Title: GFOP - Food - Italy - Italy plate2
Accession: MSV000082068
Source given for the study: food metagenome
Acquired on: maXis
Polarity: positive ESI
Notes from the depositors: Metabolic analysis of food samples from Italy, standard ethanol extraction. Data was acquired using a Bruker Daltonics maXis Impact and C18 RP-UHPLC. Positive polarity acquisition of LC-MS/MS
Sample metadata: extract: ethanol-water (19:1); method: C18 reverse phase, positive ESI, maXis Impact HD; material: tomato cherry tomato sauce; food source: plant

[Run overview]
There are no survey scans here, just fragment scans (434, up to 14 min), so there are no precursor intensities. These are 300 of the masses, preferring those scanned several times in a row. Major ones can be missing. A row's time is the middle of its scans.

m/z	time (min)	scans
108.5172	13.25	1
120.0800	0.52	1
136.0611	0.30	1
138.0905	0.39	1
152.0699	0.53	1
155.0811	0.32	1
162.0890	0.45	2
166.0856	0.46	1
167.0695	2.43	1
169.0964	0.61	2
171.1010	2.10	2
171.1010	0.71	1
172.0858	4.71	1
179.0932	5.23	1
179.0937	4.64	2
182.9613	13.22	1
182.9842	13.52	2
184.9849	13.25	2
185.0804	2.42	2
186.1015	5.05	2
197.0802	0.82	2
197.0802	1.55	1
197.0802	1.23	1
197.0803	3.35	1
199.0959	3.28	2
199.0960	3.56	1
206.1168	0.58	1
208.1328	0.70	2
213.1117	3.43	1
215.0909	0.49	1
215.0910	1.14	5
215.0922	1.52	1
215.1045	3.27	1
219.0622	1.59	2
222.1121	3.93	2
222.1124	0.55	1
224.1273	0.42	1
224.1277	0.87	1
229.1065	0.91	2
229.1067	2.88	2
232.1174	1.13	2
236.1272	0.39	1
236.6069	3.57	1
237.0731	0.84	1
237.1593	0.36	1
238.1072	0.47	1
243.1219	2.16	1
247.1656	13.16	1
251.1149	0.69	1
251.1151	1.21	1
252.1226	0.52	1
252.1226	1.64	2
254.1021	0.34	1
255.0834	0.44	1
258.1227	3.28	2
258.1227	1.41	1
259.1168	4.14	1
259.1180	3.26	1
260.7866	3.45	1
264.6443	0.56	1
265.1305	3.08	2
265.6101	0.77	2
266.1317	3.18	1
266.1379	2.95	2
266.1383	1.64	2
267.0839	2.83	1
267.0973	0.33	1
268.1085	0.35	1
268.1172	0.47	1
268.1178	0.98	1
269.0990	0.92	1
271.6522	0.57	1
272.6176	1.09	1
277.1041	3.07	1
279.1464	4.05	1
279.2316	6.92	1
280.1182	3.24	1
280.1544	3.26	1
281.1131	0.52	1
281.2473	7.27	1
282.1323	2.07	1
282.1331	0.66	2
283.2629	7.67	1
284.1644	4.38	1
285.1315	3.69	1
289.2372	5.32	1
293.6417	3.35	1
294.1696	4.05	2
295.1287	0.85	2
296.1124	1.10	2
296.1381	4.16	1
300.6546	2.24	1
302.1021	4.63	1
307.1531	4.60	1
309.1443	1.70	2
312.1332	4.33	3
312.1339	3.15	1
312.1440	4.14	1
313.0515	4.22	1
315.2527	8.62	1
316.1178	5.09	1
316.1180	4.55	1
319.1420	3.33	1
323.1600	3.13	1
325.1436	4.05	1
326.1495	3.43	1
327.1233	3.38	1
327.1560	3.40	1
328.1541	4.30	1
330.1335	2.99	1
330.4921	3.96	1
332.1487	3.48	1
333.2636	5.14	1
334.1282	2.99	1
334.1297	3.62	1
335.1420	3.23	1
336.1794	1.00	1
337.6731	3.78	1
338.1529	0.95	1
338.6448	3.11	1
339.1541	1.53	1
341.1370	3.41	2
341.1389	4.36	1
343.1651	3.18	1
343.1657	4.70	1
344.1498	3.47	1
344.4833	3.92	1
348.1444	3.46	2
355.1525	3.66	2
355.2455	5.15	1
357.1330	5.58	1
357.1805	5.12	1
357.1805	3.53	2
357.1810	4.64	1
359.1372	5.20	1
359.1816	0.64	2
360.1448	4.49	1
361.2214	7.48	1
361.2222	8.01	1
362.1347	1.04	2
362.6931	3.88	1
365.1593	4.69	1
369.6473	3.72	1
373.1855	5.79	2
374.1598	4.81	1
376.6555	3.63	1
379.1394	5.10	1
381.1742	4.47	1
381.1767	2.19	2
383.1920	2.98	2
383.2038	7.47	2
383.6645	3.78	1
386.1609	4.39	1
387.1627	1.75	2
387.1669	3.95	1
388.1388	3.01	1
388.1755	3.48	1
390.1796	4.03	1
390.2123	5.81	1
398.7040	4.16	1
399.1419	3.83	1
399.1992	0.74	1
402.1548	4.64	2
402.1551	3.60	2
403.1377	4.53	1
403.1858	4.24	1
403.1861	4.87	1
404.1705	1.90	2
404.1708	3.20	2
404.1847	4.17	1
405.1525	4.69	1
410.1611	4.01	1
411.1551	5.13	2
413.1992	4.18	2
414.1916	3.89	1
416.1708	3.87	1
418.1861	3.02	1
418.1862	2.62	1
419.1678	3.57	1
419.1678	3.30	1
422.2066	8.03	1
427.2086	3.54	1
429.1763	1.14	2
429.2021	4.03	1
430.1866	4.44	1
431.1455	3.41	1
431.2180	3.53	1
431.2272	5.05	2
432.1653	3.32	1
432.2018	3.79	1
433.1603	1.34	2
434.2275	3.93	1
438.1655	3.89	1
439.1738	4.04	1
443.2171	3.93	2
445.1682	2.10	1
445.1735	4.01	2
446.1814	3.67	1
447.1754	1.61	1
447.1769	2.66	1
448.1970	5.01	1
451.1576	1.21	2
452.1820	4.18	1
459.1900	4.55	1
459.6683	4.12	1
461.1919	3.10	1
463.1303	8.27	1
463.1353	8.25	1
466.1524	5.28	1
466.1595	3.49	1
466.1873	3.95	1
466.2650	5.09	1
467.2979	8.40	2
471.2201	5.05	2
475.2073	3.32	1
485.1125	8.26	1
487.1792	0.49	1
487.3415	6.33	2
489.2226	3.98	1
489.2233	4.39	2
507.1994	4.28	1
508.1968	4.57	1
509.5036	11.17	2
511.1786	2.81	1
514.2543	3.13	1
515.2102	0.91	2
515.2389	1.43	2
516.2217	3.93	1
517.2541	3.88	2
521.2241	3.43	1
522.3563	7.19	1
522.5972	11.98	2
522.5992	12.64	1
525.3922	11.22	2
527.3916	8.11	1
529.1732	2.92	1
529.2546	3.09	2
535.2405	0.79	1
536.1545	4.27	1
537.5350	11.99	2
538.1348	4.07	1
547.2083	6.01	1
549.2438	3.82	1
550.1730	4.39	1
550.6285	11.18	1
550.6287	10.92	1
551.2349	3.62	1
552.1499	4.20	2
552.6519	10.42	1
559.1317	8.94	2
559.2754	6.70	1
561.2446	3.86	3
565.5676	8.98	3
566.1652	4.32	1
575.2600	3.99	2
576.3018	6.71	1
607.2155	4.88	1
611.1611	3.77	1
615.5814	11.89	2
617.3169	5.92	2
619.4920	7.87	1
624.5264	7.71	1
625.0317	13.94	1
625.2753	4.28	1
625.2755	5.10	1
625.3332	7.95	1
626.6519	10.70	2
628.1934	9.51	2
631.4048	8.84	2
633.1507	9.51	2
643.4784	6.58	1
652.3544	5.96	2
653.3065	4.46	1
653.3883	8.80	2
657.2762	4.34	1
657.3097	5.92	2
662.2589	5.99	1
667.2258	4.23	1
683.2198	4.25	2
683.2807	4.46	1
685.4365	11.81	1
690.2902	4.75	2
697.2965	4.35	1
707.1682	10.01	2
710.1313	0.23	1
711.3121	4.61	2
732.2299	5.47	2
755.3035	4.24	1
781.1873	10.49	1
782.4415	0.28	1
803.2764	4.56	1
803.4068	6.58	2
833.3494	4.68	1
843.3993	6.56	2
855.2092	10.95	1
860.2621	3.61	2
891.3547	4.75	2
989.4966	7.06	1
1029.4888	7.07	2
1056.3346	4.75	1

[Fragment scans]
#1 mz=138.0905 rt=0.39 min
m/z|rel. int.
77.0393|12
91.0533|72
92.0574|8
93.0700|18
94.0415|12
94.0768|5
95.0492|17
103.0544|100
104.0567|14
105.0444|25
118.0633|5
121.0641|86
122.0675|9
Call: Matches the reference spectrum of Tyramine. Formula C8H11NO, ion [M+H]+, structure NCCc1ccc(O)cc1.
Fragment ions: 121.0641 C8H9O+ (loss of NH3); 103.0544 C8H7+ (loss of H2O + NH3); 95.0492 C6H7O+ (loss of C2H5N); 93.0700 C7H9+ (loss of CH3NO); 91.0533 C7H7+ benzyl/tropylium; 77.0393 C6H5+ phenyl

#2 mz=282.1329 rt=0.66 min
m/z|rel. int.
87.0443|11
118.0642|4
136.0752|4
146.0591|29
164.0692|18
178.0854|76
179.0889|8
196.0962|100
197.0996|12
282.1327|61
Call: Tentatively Sanfetrinem, COC1CCCC2C1=C(C(=O)O)N1C(=O)C(C(C)O)C21 (C14H19NO5, [M+H]+). Estimated probability 0.50.
Ranked candidates for C14H19NO5 [M+H]+: Sanfetrinem, COC1CCCC2C1=C(C(=O)O)N1C(=O)C(C(C)O)C21 (0.50); COC1CCC2C(=C(C(=O)O)N3C(=O)C(C(C)O)C23)C1 (0.08); not listed (0.42)
Fragment ions: 282.1327 precursor; 196.0962 C10H14NO3+ (loss of C4H6O2); 178.0854 C10H12NO2+ (loss of C4H8O3); 146.0591 C9H8NO+ (loss of C5H12O4); 136.0752 C8H10NO+ (loss of C6H10O4); 118.0642 C8H8N+ (loss of C6H12O5); 87.0443 C4H7O2+ (loss of C10H13NO3)

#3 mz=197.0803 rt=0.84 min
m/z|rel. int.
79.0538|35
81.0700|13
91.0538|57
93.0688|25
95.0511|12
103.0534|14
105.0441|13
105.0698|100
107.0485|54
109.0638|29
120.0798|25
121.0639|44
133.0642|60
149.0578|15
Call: C10H13O4+ fits the precursor's mass; [M+H]+ of C10H12O4. Structure not assigned.
Fragment ions: 133.0642 C9H9O+ (loss of CH2O2 + H2O); 121.0639 C8H9O+ (loss of C2H4O3); 109.0638 C7H9O+ (loss of C3H4O3); 107.0485 C7H7O+ (loss of C3H6O3); 105.0698 C8H9+ (loss of C2H4O4); 103.0534 C8H7+ (loss of C2H6O4); 93.0688 C7H9+ (loss of C3H4O4); 91.0538 C7H7+ (loss of C3H6O4); 81.0700 C6H9+ (loss of C4H4O4); 79.0538 C6H7+ (loss of C4H6O4)

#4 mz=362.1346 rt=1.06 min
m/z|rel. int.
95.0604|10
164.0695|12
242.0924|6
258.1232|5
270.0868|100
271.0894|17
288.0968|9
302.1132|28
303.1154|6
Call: Ion C17H20N3O6+, likely [M+H]+ of C17H19N3O6; structure open. Estimated probability 0.87.
Ranked candidates for C17H19N3O6 [M+H]+: CON=C(C)c1cccc(Oc2nc(OC)cc(OC)n2)c1C(=O)OC (0.18); COC(=O)CC1(C(=O)OC)NC(c2cccnc2)C2C(=O)N(C)C(=O)C21 (0.03); not listed (0.79)
Fragment ions: 302.1132 C15H16N3O4+ (loss of C2H4O2); 288.0968 C14H14N3O4+ (loss of C3H6O2); 270.0868 C14H12N3O3+ (loss of C3H8O3); 258.1232 C14H16N3O2+ (loss of C3H4O4); 95.0604 C5H7N2+

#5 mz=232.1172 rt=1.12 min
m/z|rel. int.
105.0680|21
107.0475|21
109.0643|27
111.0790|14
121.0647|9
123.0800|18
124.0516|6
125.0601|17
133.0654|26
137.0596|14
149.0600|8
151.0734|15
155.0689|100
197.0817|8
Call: Ion C10H18NO5+, likely [M+NH4]+ of C10H14O5; structure open. Estimated probability 0.87.
Fragment ions: 155.0689 C8H11O3+ (loss of C2H7NO2); 149.0600 C9H9O2+; 125.0601 C7H9O2+ (loss of C3H9NO3); 123.0800 C8H11O+ (loss of C2H7NO4); 121.0647 C8H9O+; 111.0790 C7H11O+ (loss of C3H7NO4); 109.0643 C7H9O+ (loss of C3H9NO4)

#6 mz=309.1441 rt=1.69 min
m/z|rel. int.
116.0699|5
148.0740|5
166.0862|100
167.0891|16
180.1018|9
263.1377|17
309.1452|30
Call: Ion C15H21N2O5+, likely [M+H]+ of C15H20N2O5; structure open. Estimated probability 0.77.
Fragment ions: 309.1452 precursor; 263.1377 C14H19N2O3+ (loss of CH2O2); 180.1018 C10H14NO2+ (loss of C5H7NO3); 166.0862 C9H12NO2+ (loss of C6H9NO3); 148.0740 C9H10NO+ (loss of C6H11NO4); 116.0699 C5H10NO2+ (loss of C10H11NO3)

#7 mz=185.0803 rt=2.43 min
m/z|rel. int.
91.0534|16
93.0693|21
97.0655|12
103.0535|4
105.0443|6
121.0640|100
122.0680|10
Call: Ion C9H13O4+, likely [M+H]+ of C9H12O4; structure open. Estimated probability 0.86.
Fragment ions: 121.0640 C8H9O+ (loss of CH2O2 + H2O); 103.0535 C8H7+; 93.0693 C7H9+ (loss of C2H4O4); 91.0534 C7H7+ (loss of C2H6O4)

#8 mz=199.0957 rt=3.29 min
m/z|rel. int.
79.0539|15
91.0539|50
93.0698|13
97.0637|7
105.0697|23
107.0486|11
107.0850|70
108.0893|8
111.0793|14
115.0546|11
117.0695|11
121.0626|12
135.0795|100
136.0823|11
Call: Level 3: related to the [M+H]+ ion of Piliformic-acid, CCCCCC=C(C(=O)O)C(C)C(=O)O, with -CH4 (-16.0313 Da). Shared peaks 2, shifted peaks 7. Likely C10H14O4, observed as [M+H]+. Treat the relationship as a lead only.
Fragment ions: 135.0795 C9H11O+ (loss of CH2O2 + H2O); 117.0695 C9H9+; 107.0850 C8H11+ (loss of C2H4O4); 105.0697 C8H9+ (loss of C2H6O4); 91.0539 C7H7+ (loss of C3H8O4); 79.0539 C6H7+ (loss of C4H8O4)

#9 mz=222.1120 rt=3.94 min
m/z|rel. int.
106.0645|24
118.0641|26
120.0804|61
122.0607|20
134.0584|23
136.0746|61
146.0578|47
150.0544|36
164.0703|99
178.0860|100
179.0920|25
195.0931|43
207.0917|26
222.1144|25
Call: Ion C12H16NO3+, likely [M+H]+ of C12H15NO3; structure open. Estimated probability 0.84.
Fragment ions: 178.0860 C10H12NO2+ (loss of C2H4O); 150.0544 C8H8NO2+ (loss of C4H8O); 136.0746 C8H10NO+ (loss of C4H6O2); 134.0584 C8H8NO+ (loss of C4H8O2); 120.0804 C8H10N+ (loss of C4H6O3); 118.0641 C8H8N+ (loss of C4H8O3); 106.0645 C7H8N+ (loss of C5H8O3)

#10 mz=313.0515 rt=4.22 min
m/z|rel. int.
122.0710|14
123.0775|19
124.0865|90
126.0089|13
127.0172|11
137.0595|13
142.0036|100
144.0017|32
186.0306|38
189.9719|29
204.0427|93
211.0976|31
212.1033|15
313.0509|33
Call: Tentatively Cc1cc(C)nc(NS(=O)(=O)c2ccc(N)c(Cl)c2)n1 (C12H13ClN4O2S, [M+H]+). Estimated probability 0.63. Class: Benzene and substituted derivatives.
Ranked candidates for C12H13ClN4O2S [M+H]+: Cc1cc(C)nc(NS(=O)(=O)c2ccc(N)c(Cl)c2)n1 (0.63); Cc1cc(C)nc(NS(=O)(=O)c2ccc(N)cc2Cl)n1 (0.05); not listed (0.32)
Fragment ions: 313.0509 precursor; 211.0976 C12H11N4+; 204.0427 C11H9ClN2+•; 189.9719 C6H5ClNO2S+ (loss of C6H9N3); 186.0306 C8H9ClNO2+ (loss of C4H5N3S); 126.0089 C6H5ClN+ (loss of C6H9N3O2S); 124.0865 C6H10N3+ (loss of C6H4ClNO2S); 123.0775 C6H9N3+•; 122.0710 C6H8N3+ (loss of C6H6ClNO2S)

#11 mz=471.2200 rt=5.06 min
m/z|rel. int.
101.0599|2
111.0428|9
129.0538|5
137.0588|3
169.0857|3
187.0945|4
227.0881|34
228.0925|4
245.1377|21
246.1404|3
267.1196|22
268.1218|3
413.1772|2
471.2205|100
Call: Ion C21H36NaO10+, likely [M+Na]+ of C21H36O10; structure open. Estimated probability 0.98.
Fragment ions: 471.2205 precursor; 267.1196 C12H20NaO5+; 245.1377 C12H21O5+; 227.0881 C9H16NaO5+; 187.0945 C9H15O4+; 169.0857 C9H13O3+; 129.0538 C6H9O3+; 111.0428 C6H7O2+; 101.0599 C5H9O2+

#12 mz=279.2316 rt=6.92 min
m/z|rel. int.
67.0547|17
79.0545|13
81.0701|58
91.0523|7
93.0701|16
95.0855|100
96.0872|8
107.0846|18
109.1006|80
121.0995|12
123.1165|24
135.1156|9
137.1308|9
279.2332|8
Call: Likely the lipid FA 18:3 (C18H30O2, [M+H]+). Estimated probability 0.82.
Fragment ions: 279.2332 precursor; 137.1308 C10H17+ (loss of C8H14O2); 135.1156 C10H15+ (loss of C8H16O2); 123.1165 C9H15+ (loss of C9H16O2); 109.1006 C8H13+ (loss of C10H18O2); 107.0846 C8H11+ (loss of C10H20O2); 95.0855 C7H11+ (loss of C11H20O2); 93.0701 C7H9+ (loss of C11H22O2); 81.0701 C6H9+ (loss of C12H22O2); 79.0545 C6H7+; 67.0547 C5H7+

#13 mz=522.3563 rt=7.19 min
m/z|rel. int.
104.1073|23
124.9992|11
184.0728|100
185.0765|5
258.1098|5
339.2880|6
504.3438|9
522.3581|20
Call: Level 3: LPC 18:1 | C26H52NO7P | [M+H]+.
Fragment ions: 522.3581 precursor; 504.3438 C26H51NO6P+ (loss of H2O); 339.2880 C21H39O3+ (loss of C5H14NO4P); 184.0728 C5H15NO4P+; 124.9992 C2H6O4P+; 104.1073 C5H14NO+

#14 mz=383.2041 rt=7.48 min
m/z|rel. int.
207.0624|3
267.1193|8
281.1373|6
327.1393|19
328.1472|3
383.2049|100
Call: Tentatively Tributyl citrate, CCCCOC(=O)CC(O)(CC(=O)OCCCC)C(=O)OCCCC (C18H32O7, [M+Na]+). Estimated probability 0.68. Class: Carboxylic acids and derivatives.
Ranked candidates for C18H32O7 [M+Na]+: Tributyl citrate, CCCCOC(=O)CC(O)(CC(=O)OCCCC)C(=O)OCCCC (0.68); tris(2-methylpropyl) 2-hydroxypropane-1,2,3-tricarboxylate, CC(C)COC(=O)CC(O)(CC(=O)OCC(C)C)C(=O)OCC(C)C (0.18); not listed (0.14)
Fragment ions: 383.2049 precursor; 327.1393 C14H24NaO7+ (loss of C4H8); 281.1373 C15H21O5+; 267.1193 C12H20NaO5+ (loss of C6H12O2); 207.0624 C9H12NaO4+ (loss of C9H20O3)

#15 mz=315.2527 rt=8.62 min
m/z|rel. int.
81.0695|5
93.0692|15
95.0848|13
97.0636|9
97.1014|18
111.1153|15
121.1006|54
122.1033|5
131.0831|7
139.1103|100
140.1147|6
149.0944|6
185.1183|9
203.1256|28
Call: Level 2: Dibutyl sebacate | C18H34O4 | [M+H]+ | CCCCOC(=O)CCCCCCCCC(=O)OCCCC. (Lipids and lipid-like molecules / Fatty Acyls).
Fragment ions: 203.1256 C10H19O4+ (loss of C8H16); 149.0944 C10H13O+; 139.1103 C9H15O+ (loss of C9H20O3); 121.1006 C9H13+; 111.1153 C8H15+; 97.1014 C7H13+; 97.0636 C6H9O+; 95.0848 C7H11+; 93.0692 C7H9+; 81.0695 C6H9+

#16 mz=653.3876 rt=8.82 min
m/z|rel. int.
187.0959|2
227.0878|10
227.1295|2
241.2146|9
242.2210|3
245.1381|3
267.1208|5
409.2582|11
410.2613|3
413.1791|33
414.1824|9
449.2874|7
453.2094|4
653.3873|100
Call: Ion C33H58NaO11+, likely [M+Na]+ of C33H58O11; structure open. Estimated probability 0.91. Class: Carboxylic acids and derivatives.
Fragment ions: 653.3873 precursor; 453.2094 C21H34NaO9+; 413.1791 C20H29O9+; 409.2582 C23H37O6+; 245.1381 C12H21O5+; 241.2146 C15H29O2+; 227.0878 C9H16NaO5+; 187.0959 C9H15O4+

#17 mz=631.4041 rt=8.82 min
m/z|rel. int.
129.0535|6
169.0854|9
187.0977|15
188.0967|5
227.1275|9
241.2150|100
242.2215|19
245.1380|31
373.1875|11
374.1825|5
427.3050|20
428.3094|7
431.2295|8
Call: Comes out with scan 16, and the two masses fit one molecule, C33H58O11, as [M+Na]+ there and [M+H]+ here. That would make the ion C33H59O11+.
Fragment ions: 427.3050 C24H43O6+; 245.1380 C12H21O5+; 241.2150 C15H29O2+; 227.1275 C12H19O4+; 169.0854 C9H13O3+; 129.0535 C6H9O3+

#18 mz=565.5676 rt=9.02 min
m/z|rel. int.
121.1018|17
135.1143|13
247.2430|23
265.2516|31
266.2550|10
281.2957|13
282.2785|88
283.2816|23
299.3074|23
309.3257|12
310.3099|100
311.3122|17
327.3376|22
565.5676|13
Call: Ion C36H73N2O2+, likely [M+H]+ of C36H72N2O2; structure open. Estimated probability 0.80.
Ranked candidates for C36H72N2O2 [M+H]+: N-[2-(hexadecanoylamino)ethyl]octadecanamide, CCCCCCCCCCCCCCCCCC(=O)NCCNC(=O)CCCCCCCCCCCCCCC (0.21); N-[4-(hexadecanoylamino)butyl]hexadecanamide, CCCCCCCCCCCCCCCC(=O)NCCCCNC(=O)CCCCCCCCCCCCCCC (0.13); not listed (0.66)
Fragment ions: 565.5676 precursor; 327.3376 C20H43N2O+; 310.3099 C20H40NO+; 309.3257 C20H41N2+; 282.2785 C18H36NO+; 281.2957 C18H37N2+; 265.2516 C18H33O+

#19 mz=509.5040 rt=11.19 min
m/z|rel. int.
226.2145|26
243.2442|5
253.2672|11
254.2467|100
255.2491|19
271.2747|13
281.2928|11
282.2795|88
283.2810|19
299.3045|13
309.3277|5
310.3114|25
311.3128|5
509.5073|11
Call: Tentatively N-[2-(tetradecanoylamino)ethyl]hexadecanamide, CCCCCCCCCCCCCCCC(=O)NCCNC(=O)CCCCCCCCCCCCC or a related isomer (C32H64N2O2, [M+H]+). Estimated probability 0.50. Class: Fatty Acyls.
Fragment ions: 509.5073 precursor; 299.3045 C18H39N2O+; 282.2795 C18H36NO+; 281.2928 C18H37N2+; 271.2747 C16H35N2O+; 254.2467 C16H32NO+; 226.2145 C14H28NO+

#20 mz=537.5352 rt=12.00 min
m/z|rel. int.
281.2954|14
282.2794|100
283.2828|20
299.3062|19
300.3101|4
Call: Tentatively N-[2-(hexadecanoylamino)ethyl]hexadecanamide, CCCCCCCCCCCCCCCC(=O)NCCNC(=O)CCCCCCCCCCCCCCC or a related isomer (C34H68N2O2, [M+H]+). Estimated probability 0.68. Class: Fatty Acyls.
Fragment ions: 299.3062 C18H39N2O+; 282.2794 C18H36NO+; 281.2954 C18H37N2+

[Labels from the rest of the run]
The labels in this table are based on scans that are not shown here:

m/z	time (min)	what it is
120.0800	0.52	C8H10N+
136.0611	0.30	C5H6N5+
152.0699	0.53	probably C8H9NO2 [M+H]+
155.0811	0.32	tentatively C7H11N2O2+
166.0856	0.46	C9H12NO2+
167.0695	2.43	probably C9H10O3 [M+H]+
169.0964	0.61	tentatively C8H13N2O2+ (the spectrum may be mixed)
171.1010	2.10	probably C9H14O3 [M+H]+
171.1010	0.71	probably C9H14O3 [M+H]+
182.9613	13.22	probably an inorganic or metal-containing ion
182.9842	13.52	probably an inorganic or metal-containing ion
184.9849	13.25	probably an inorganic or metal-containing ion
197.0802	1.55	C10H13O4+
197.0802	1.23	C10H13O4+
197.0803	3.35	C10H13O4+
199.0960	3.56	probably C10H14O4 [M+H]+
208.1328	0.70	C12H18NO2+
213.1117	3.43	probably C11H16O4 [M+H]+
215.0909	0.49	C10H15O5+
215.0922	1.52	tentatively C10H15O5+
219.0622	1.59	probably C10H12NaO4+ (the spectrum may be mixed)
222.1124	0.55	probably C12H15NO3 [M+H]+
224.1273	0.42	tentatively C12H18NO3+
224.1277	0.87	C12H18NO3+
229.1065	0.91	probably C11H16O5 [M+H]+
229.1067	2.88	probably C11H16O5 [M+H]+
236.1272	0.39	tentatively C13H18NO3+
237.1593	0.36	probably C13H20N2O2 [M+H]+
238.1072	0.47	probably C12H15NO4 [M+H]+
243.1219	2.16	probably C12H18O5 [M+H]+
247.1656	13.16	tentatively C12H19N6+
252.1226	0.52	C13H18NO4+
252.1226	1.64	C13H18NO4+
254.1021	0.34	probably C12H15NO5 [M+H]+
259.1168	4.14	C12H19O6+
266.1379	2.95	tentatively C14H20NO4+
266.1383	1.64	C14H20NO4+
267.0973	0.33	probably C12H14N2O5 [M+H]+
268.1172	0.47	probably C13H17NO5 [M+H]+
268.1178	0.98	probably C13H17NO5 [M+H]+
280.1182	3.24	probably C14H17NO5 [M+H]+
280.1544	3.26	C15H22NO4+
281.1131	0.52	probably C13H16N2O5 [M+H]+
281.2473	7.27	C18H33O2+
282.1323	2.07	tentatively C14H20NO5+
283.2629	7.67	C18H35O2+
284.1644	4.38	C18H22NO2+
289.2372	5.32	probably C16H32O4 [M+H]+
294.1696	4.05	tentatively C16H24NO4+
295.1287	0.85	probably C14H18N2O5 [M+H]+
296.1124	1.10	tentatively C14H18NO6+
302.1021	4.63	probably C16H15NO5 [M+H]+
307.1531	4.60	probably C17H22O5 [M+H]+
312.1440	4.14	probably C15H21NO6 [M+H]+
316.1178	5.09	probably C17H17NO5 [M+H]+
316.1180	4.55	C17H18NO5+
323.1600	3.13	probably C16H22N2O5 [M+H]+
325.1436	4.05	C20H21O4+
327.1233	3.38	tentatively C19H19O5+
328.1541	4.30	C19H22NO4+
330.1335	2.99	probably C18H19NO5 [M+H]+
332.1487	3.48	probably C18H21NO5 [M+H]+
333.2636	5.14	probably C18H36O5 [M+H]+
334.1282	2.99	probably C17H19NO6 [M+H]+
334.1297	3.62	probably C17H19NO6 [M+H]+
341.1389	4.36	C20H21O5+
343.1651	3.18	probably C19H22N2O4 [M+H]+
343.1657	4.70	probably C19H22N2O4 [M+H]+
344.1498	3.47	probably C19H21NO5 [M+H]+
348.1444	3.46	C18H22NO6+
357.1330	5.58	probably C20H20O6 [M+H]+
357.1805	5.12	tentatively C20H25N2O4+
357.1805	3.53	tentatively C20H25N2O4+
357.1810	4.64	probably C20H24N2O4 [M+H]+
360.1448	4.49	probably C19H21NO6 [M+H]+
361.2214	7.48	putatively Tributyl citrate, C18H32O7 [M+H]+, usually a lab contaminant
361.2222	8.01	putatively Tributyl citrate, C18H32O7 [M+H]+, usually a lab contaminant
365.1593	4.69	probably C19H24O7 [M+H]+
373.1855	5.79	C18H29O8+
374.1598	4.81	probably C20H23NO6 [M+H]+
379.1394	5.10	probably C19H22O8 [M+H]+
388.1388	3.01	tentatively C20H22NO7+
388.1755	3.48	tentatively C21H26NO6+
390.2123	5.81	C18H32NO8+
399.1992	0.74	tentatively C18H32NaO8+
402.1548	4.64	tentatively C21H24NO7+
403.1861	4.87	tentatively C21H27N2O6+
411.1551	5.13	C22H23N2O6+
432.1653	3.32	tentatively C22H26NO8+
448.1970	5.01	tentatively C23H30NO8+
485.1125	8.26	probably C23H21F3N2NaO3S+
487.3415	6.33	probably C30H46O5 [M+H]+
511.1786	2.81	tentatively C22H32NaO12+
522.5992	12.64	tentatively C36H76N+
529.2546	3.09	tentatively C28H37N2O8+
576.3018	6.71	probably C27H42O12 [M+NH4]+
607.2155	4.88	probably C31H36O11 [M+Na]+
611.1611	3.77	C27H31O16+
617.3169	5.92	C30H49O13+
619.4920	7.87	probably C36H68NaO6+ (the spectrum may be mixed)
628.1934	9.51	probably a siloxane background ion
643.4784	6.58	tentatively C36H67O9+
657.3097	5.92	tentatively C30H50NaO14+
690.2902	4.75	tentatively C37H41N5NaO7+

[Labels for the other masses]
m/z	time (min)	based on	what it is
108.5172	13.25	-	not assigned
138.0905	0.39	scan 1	putatively Tyramine, C8H11NO [M+H]+
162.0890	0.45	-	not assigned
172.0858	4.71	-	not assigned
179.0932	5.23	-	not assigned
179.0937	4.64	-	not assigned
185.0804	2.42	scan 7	probably C9H12O4 [M+H]+
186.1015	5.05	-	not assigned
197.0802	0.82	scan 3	probably C10H12O4 [M+H]+
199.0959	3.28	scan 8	probably C10H14O4 [M+H]+
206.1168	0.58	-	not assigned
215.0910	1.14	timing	probably [M+H]+ of the molecule that gives 232.1174 (C10H14O5)
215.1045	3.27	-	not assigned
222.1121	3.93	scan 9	probably C12H15NO3 [M+H]+
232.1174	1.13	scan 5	probably C10H14O5 [M+NH4]+
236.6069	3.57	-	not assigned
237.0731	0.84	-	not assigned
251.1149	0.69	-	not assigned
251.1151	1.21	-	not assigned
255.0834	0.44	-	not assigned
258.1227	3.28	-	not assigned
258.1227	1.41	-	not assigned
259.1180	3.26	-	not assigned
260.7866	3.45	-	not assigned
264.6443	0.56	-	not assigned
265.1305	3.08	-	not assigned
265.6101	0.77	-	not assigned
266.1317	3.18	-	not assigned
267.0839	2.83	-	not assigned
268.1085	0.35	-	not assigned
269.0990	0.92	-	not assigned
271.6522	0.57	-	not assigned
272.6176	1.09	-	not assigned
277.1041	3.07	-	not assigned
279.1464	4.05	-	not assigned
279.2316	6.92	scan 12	likely FA 18:3, C18H30O2 [M+H]+
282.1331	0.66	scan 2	tentatively Sanfetrinem, C14H19NO5 [M+H]+
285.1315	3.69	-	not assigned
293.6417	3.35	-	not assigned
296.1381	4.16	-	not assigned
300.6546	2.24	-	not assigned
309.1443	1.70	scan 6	probably C15H20N2O5 [M+H]+
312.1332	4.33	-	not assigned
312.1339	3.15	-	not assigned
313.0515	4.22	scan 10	tentatively Cc1cc(C)nc(NS(=O)(=O)c2ccc(N)c(Cl)c2)n1, C12H13ClN4O2S [M+H]+, often an added standard
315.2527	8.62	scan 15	putatively Dibutyl sebacate, C18H34O4 [M+H]+, usually a lab contaminant
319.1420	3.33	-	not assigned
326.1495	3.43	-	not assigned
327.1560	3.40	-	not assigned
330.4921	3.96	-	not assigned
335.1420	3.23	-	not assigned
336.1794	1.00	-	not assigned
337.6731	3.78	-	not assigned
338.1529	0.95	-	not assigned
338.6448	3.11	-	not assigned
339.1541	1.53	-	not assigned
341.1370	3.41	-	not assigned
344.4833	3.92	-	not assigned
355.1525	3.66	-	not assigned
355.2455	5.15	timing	probably [M+Na]+ of the molecule that gives 333.2636 (C18H36O5)
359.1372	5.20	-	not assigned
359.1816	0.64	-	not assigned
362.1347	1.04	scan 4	probably C17H19N3O6 [M+H]+
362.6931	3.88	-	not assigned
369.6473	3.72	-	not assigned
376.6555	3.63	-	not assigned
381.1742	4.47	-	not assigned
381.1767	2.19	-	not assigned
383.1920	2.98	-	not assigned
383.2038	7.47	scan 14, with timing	probably [M+Na]+ of the molecule that gives 361.2214 (putatively Tributyl citrate), usually a lab contaminant
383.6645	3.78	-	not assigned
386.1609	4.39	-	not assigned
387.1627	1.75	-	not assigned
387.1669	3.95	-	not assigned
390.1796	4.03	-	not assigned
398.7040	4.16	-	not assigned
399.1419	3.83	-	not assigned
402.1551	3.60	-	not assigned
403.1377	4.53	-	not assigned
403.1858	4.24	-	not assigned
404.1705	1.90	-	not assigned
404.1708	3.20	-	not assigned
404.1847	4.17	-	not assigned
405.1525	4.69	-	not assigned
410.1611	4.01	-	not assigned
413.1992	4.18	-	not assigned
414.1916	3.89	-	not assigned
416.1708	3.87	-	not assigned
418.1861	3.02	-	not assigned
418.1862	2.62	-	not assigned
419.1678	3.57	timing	probably [2M+Na]+ of the molecule that gives 199.0960 (C10H14O4)
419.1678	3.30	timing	probably [2M+Na]+ of the molecule that gives 199.0959 (C10H14O4)
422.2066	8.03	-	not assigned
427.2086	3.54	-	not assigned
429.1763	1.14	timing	probably [2M+H]+ of the molecule that gives 232.1174 (C10H14O5)
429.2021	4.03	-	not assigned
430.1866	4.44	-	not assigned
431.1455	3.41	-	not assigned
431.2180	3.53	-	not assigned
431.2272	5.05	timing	probably [M+H-H2O]+ of the molecule that gives 471.2201 (C21H36O10)
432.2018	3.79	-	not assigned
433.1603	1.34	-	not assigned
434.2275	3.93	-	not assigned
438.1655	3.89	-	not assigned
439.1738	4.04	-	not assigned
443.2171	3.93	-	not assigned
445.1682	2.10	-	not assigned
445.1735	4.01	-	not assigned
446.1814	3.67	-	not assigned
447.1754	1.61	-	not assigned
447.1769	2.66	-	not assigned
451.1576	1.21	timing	probably [2M+Na]+ of the molecule that gives 232.1174 (C10H14O5)
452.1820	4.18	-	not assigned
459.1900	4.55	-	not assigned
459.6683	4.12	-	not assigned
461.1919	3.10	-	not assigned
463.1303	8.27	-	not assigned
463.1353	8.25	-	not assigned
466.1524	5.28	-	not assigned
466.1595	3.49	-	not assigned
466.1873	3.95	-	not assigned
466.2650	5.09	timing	probably [M+NH4]+ of the molecule that gives 471.2201 (C21H36O10)
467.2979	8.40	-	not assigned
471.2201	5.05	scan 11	probably C21H36O10 [M+Na]+
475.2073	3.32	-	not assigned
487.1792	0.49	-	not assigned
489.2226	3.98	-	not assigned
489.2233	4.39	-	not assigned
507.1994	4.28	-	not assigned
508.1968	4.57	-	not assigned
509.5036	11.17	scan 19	tentatively N-[2-(tetradecanoylamino)ethyl]hexadecanamide or an isomer, C32H64N2O2 [M+H]+, usually a lab contaminant
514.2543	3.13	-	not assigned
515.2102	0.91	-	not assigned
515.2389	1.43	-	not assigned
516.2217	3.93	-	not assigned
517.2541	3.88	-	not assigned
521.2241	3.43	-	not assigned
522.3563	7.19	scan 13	LPC 18:1, C26H52NO7P [M+H]+
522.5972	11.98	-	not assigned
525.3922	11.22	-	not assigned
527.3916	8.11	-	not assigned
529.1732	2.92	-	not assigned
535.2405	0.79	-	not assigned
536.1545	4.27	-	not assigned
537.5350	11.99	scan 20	tentatively N-[2-(hexadecanoylamino)ethyl]hexadecanamide or an isomer, C34H68N2O2 [M+H]+, usually a lab contaminant
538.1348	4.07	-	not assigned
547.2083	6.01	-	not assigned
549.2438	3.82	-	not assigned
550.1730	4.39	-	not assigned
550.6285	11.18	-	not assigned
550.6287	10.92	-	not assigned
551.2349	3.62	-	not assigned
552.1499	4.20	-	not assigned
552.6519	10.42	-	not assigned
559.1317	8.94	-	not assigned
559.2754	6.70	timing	probably [M+H]+ of the molecule that gives 576.3018 (C27H42O12)
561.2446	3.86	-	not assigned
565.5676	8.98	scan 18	probably C36H72N2O2 [M+H]+
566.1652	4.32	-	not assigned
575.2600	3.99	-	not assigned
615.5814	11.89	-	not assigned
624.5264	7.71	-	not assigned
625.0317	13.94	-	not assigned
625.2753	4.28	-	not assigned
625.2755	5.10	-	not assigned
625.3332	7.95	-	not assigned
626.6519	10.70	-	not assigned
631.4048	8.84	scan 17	probably C33H58O11 [M+H]+
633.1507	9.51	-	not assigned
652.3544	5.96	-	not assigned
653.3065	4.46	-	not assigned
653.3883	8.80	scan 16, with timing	probably [M+Na]+ of the molecule that gives 631.4048 (C33H58O11)
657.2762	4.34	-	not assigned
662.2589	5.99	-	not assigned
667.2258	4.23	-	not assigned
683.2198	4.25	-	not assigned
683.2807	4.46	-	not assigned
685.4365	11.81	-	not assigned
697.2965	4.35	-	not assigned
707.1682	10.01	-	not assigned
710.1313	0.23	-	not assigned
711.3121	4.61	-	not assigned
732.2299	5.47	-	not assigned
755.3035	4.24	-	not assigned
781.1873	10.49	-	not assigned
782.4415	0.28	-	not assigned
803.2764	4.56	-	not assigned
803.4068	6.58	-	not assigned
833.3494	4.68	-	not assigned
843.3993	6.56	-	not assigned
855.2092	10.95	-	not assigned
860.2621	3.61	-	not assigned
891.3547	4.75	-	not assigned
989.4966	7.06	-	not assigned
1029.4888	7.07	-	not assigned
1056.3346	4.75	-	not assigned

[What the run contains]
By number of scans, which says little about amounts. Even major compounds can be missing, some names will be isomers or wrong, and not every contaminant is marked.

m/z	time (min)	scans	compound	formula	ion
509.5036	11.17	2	tentatively N-[2-(tetradecanoylamino)ethyl]hexadecanamide or an isomer, usually a lab contaminant	C32H64N2O2	[M+H]+
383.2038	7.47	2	putatively Tributyl citrate, usually a lab contaminant	C18H32O7	probably [M+Na]+
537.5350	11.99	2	tentatively N-[2-(hexadecanoylamino)ethyl]hexadecanamide or an isomer, usually a lab contaminant	C34H68N2O2	[M+H]+
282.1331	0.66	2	tentatively Sanfetrinem	C14H19NO5	[M+H]+
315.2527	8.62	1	putatively Dibutyl sebacate, usually a lab contaminant	C18H34O4	[M+H]+
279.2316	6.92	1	likely FA 18:3	C18H30O2	[M+H]+
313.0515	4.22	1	tentatively Cc1cc(C)nc(NS(=O)(=O)c2ccc(N)c(Cl)c2)n1, often an added standard	C12H13ClN4O2S	[M+H]+
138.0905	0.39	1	putatively Tyramine	C8H11NO	[M+H]+
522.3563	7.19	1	LPC 18:1	C26H52NO7P	[M+H]+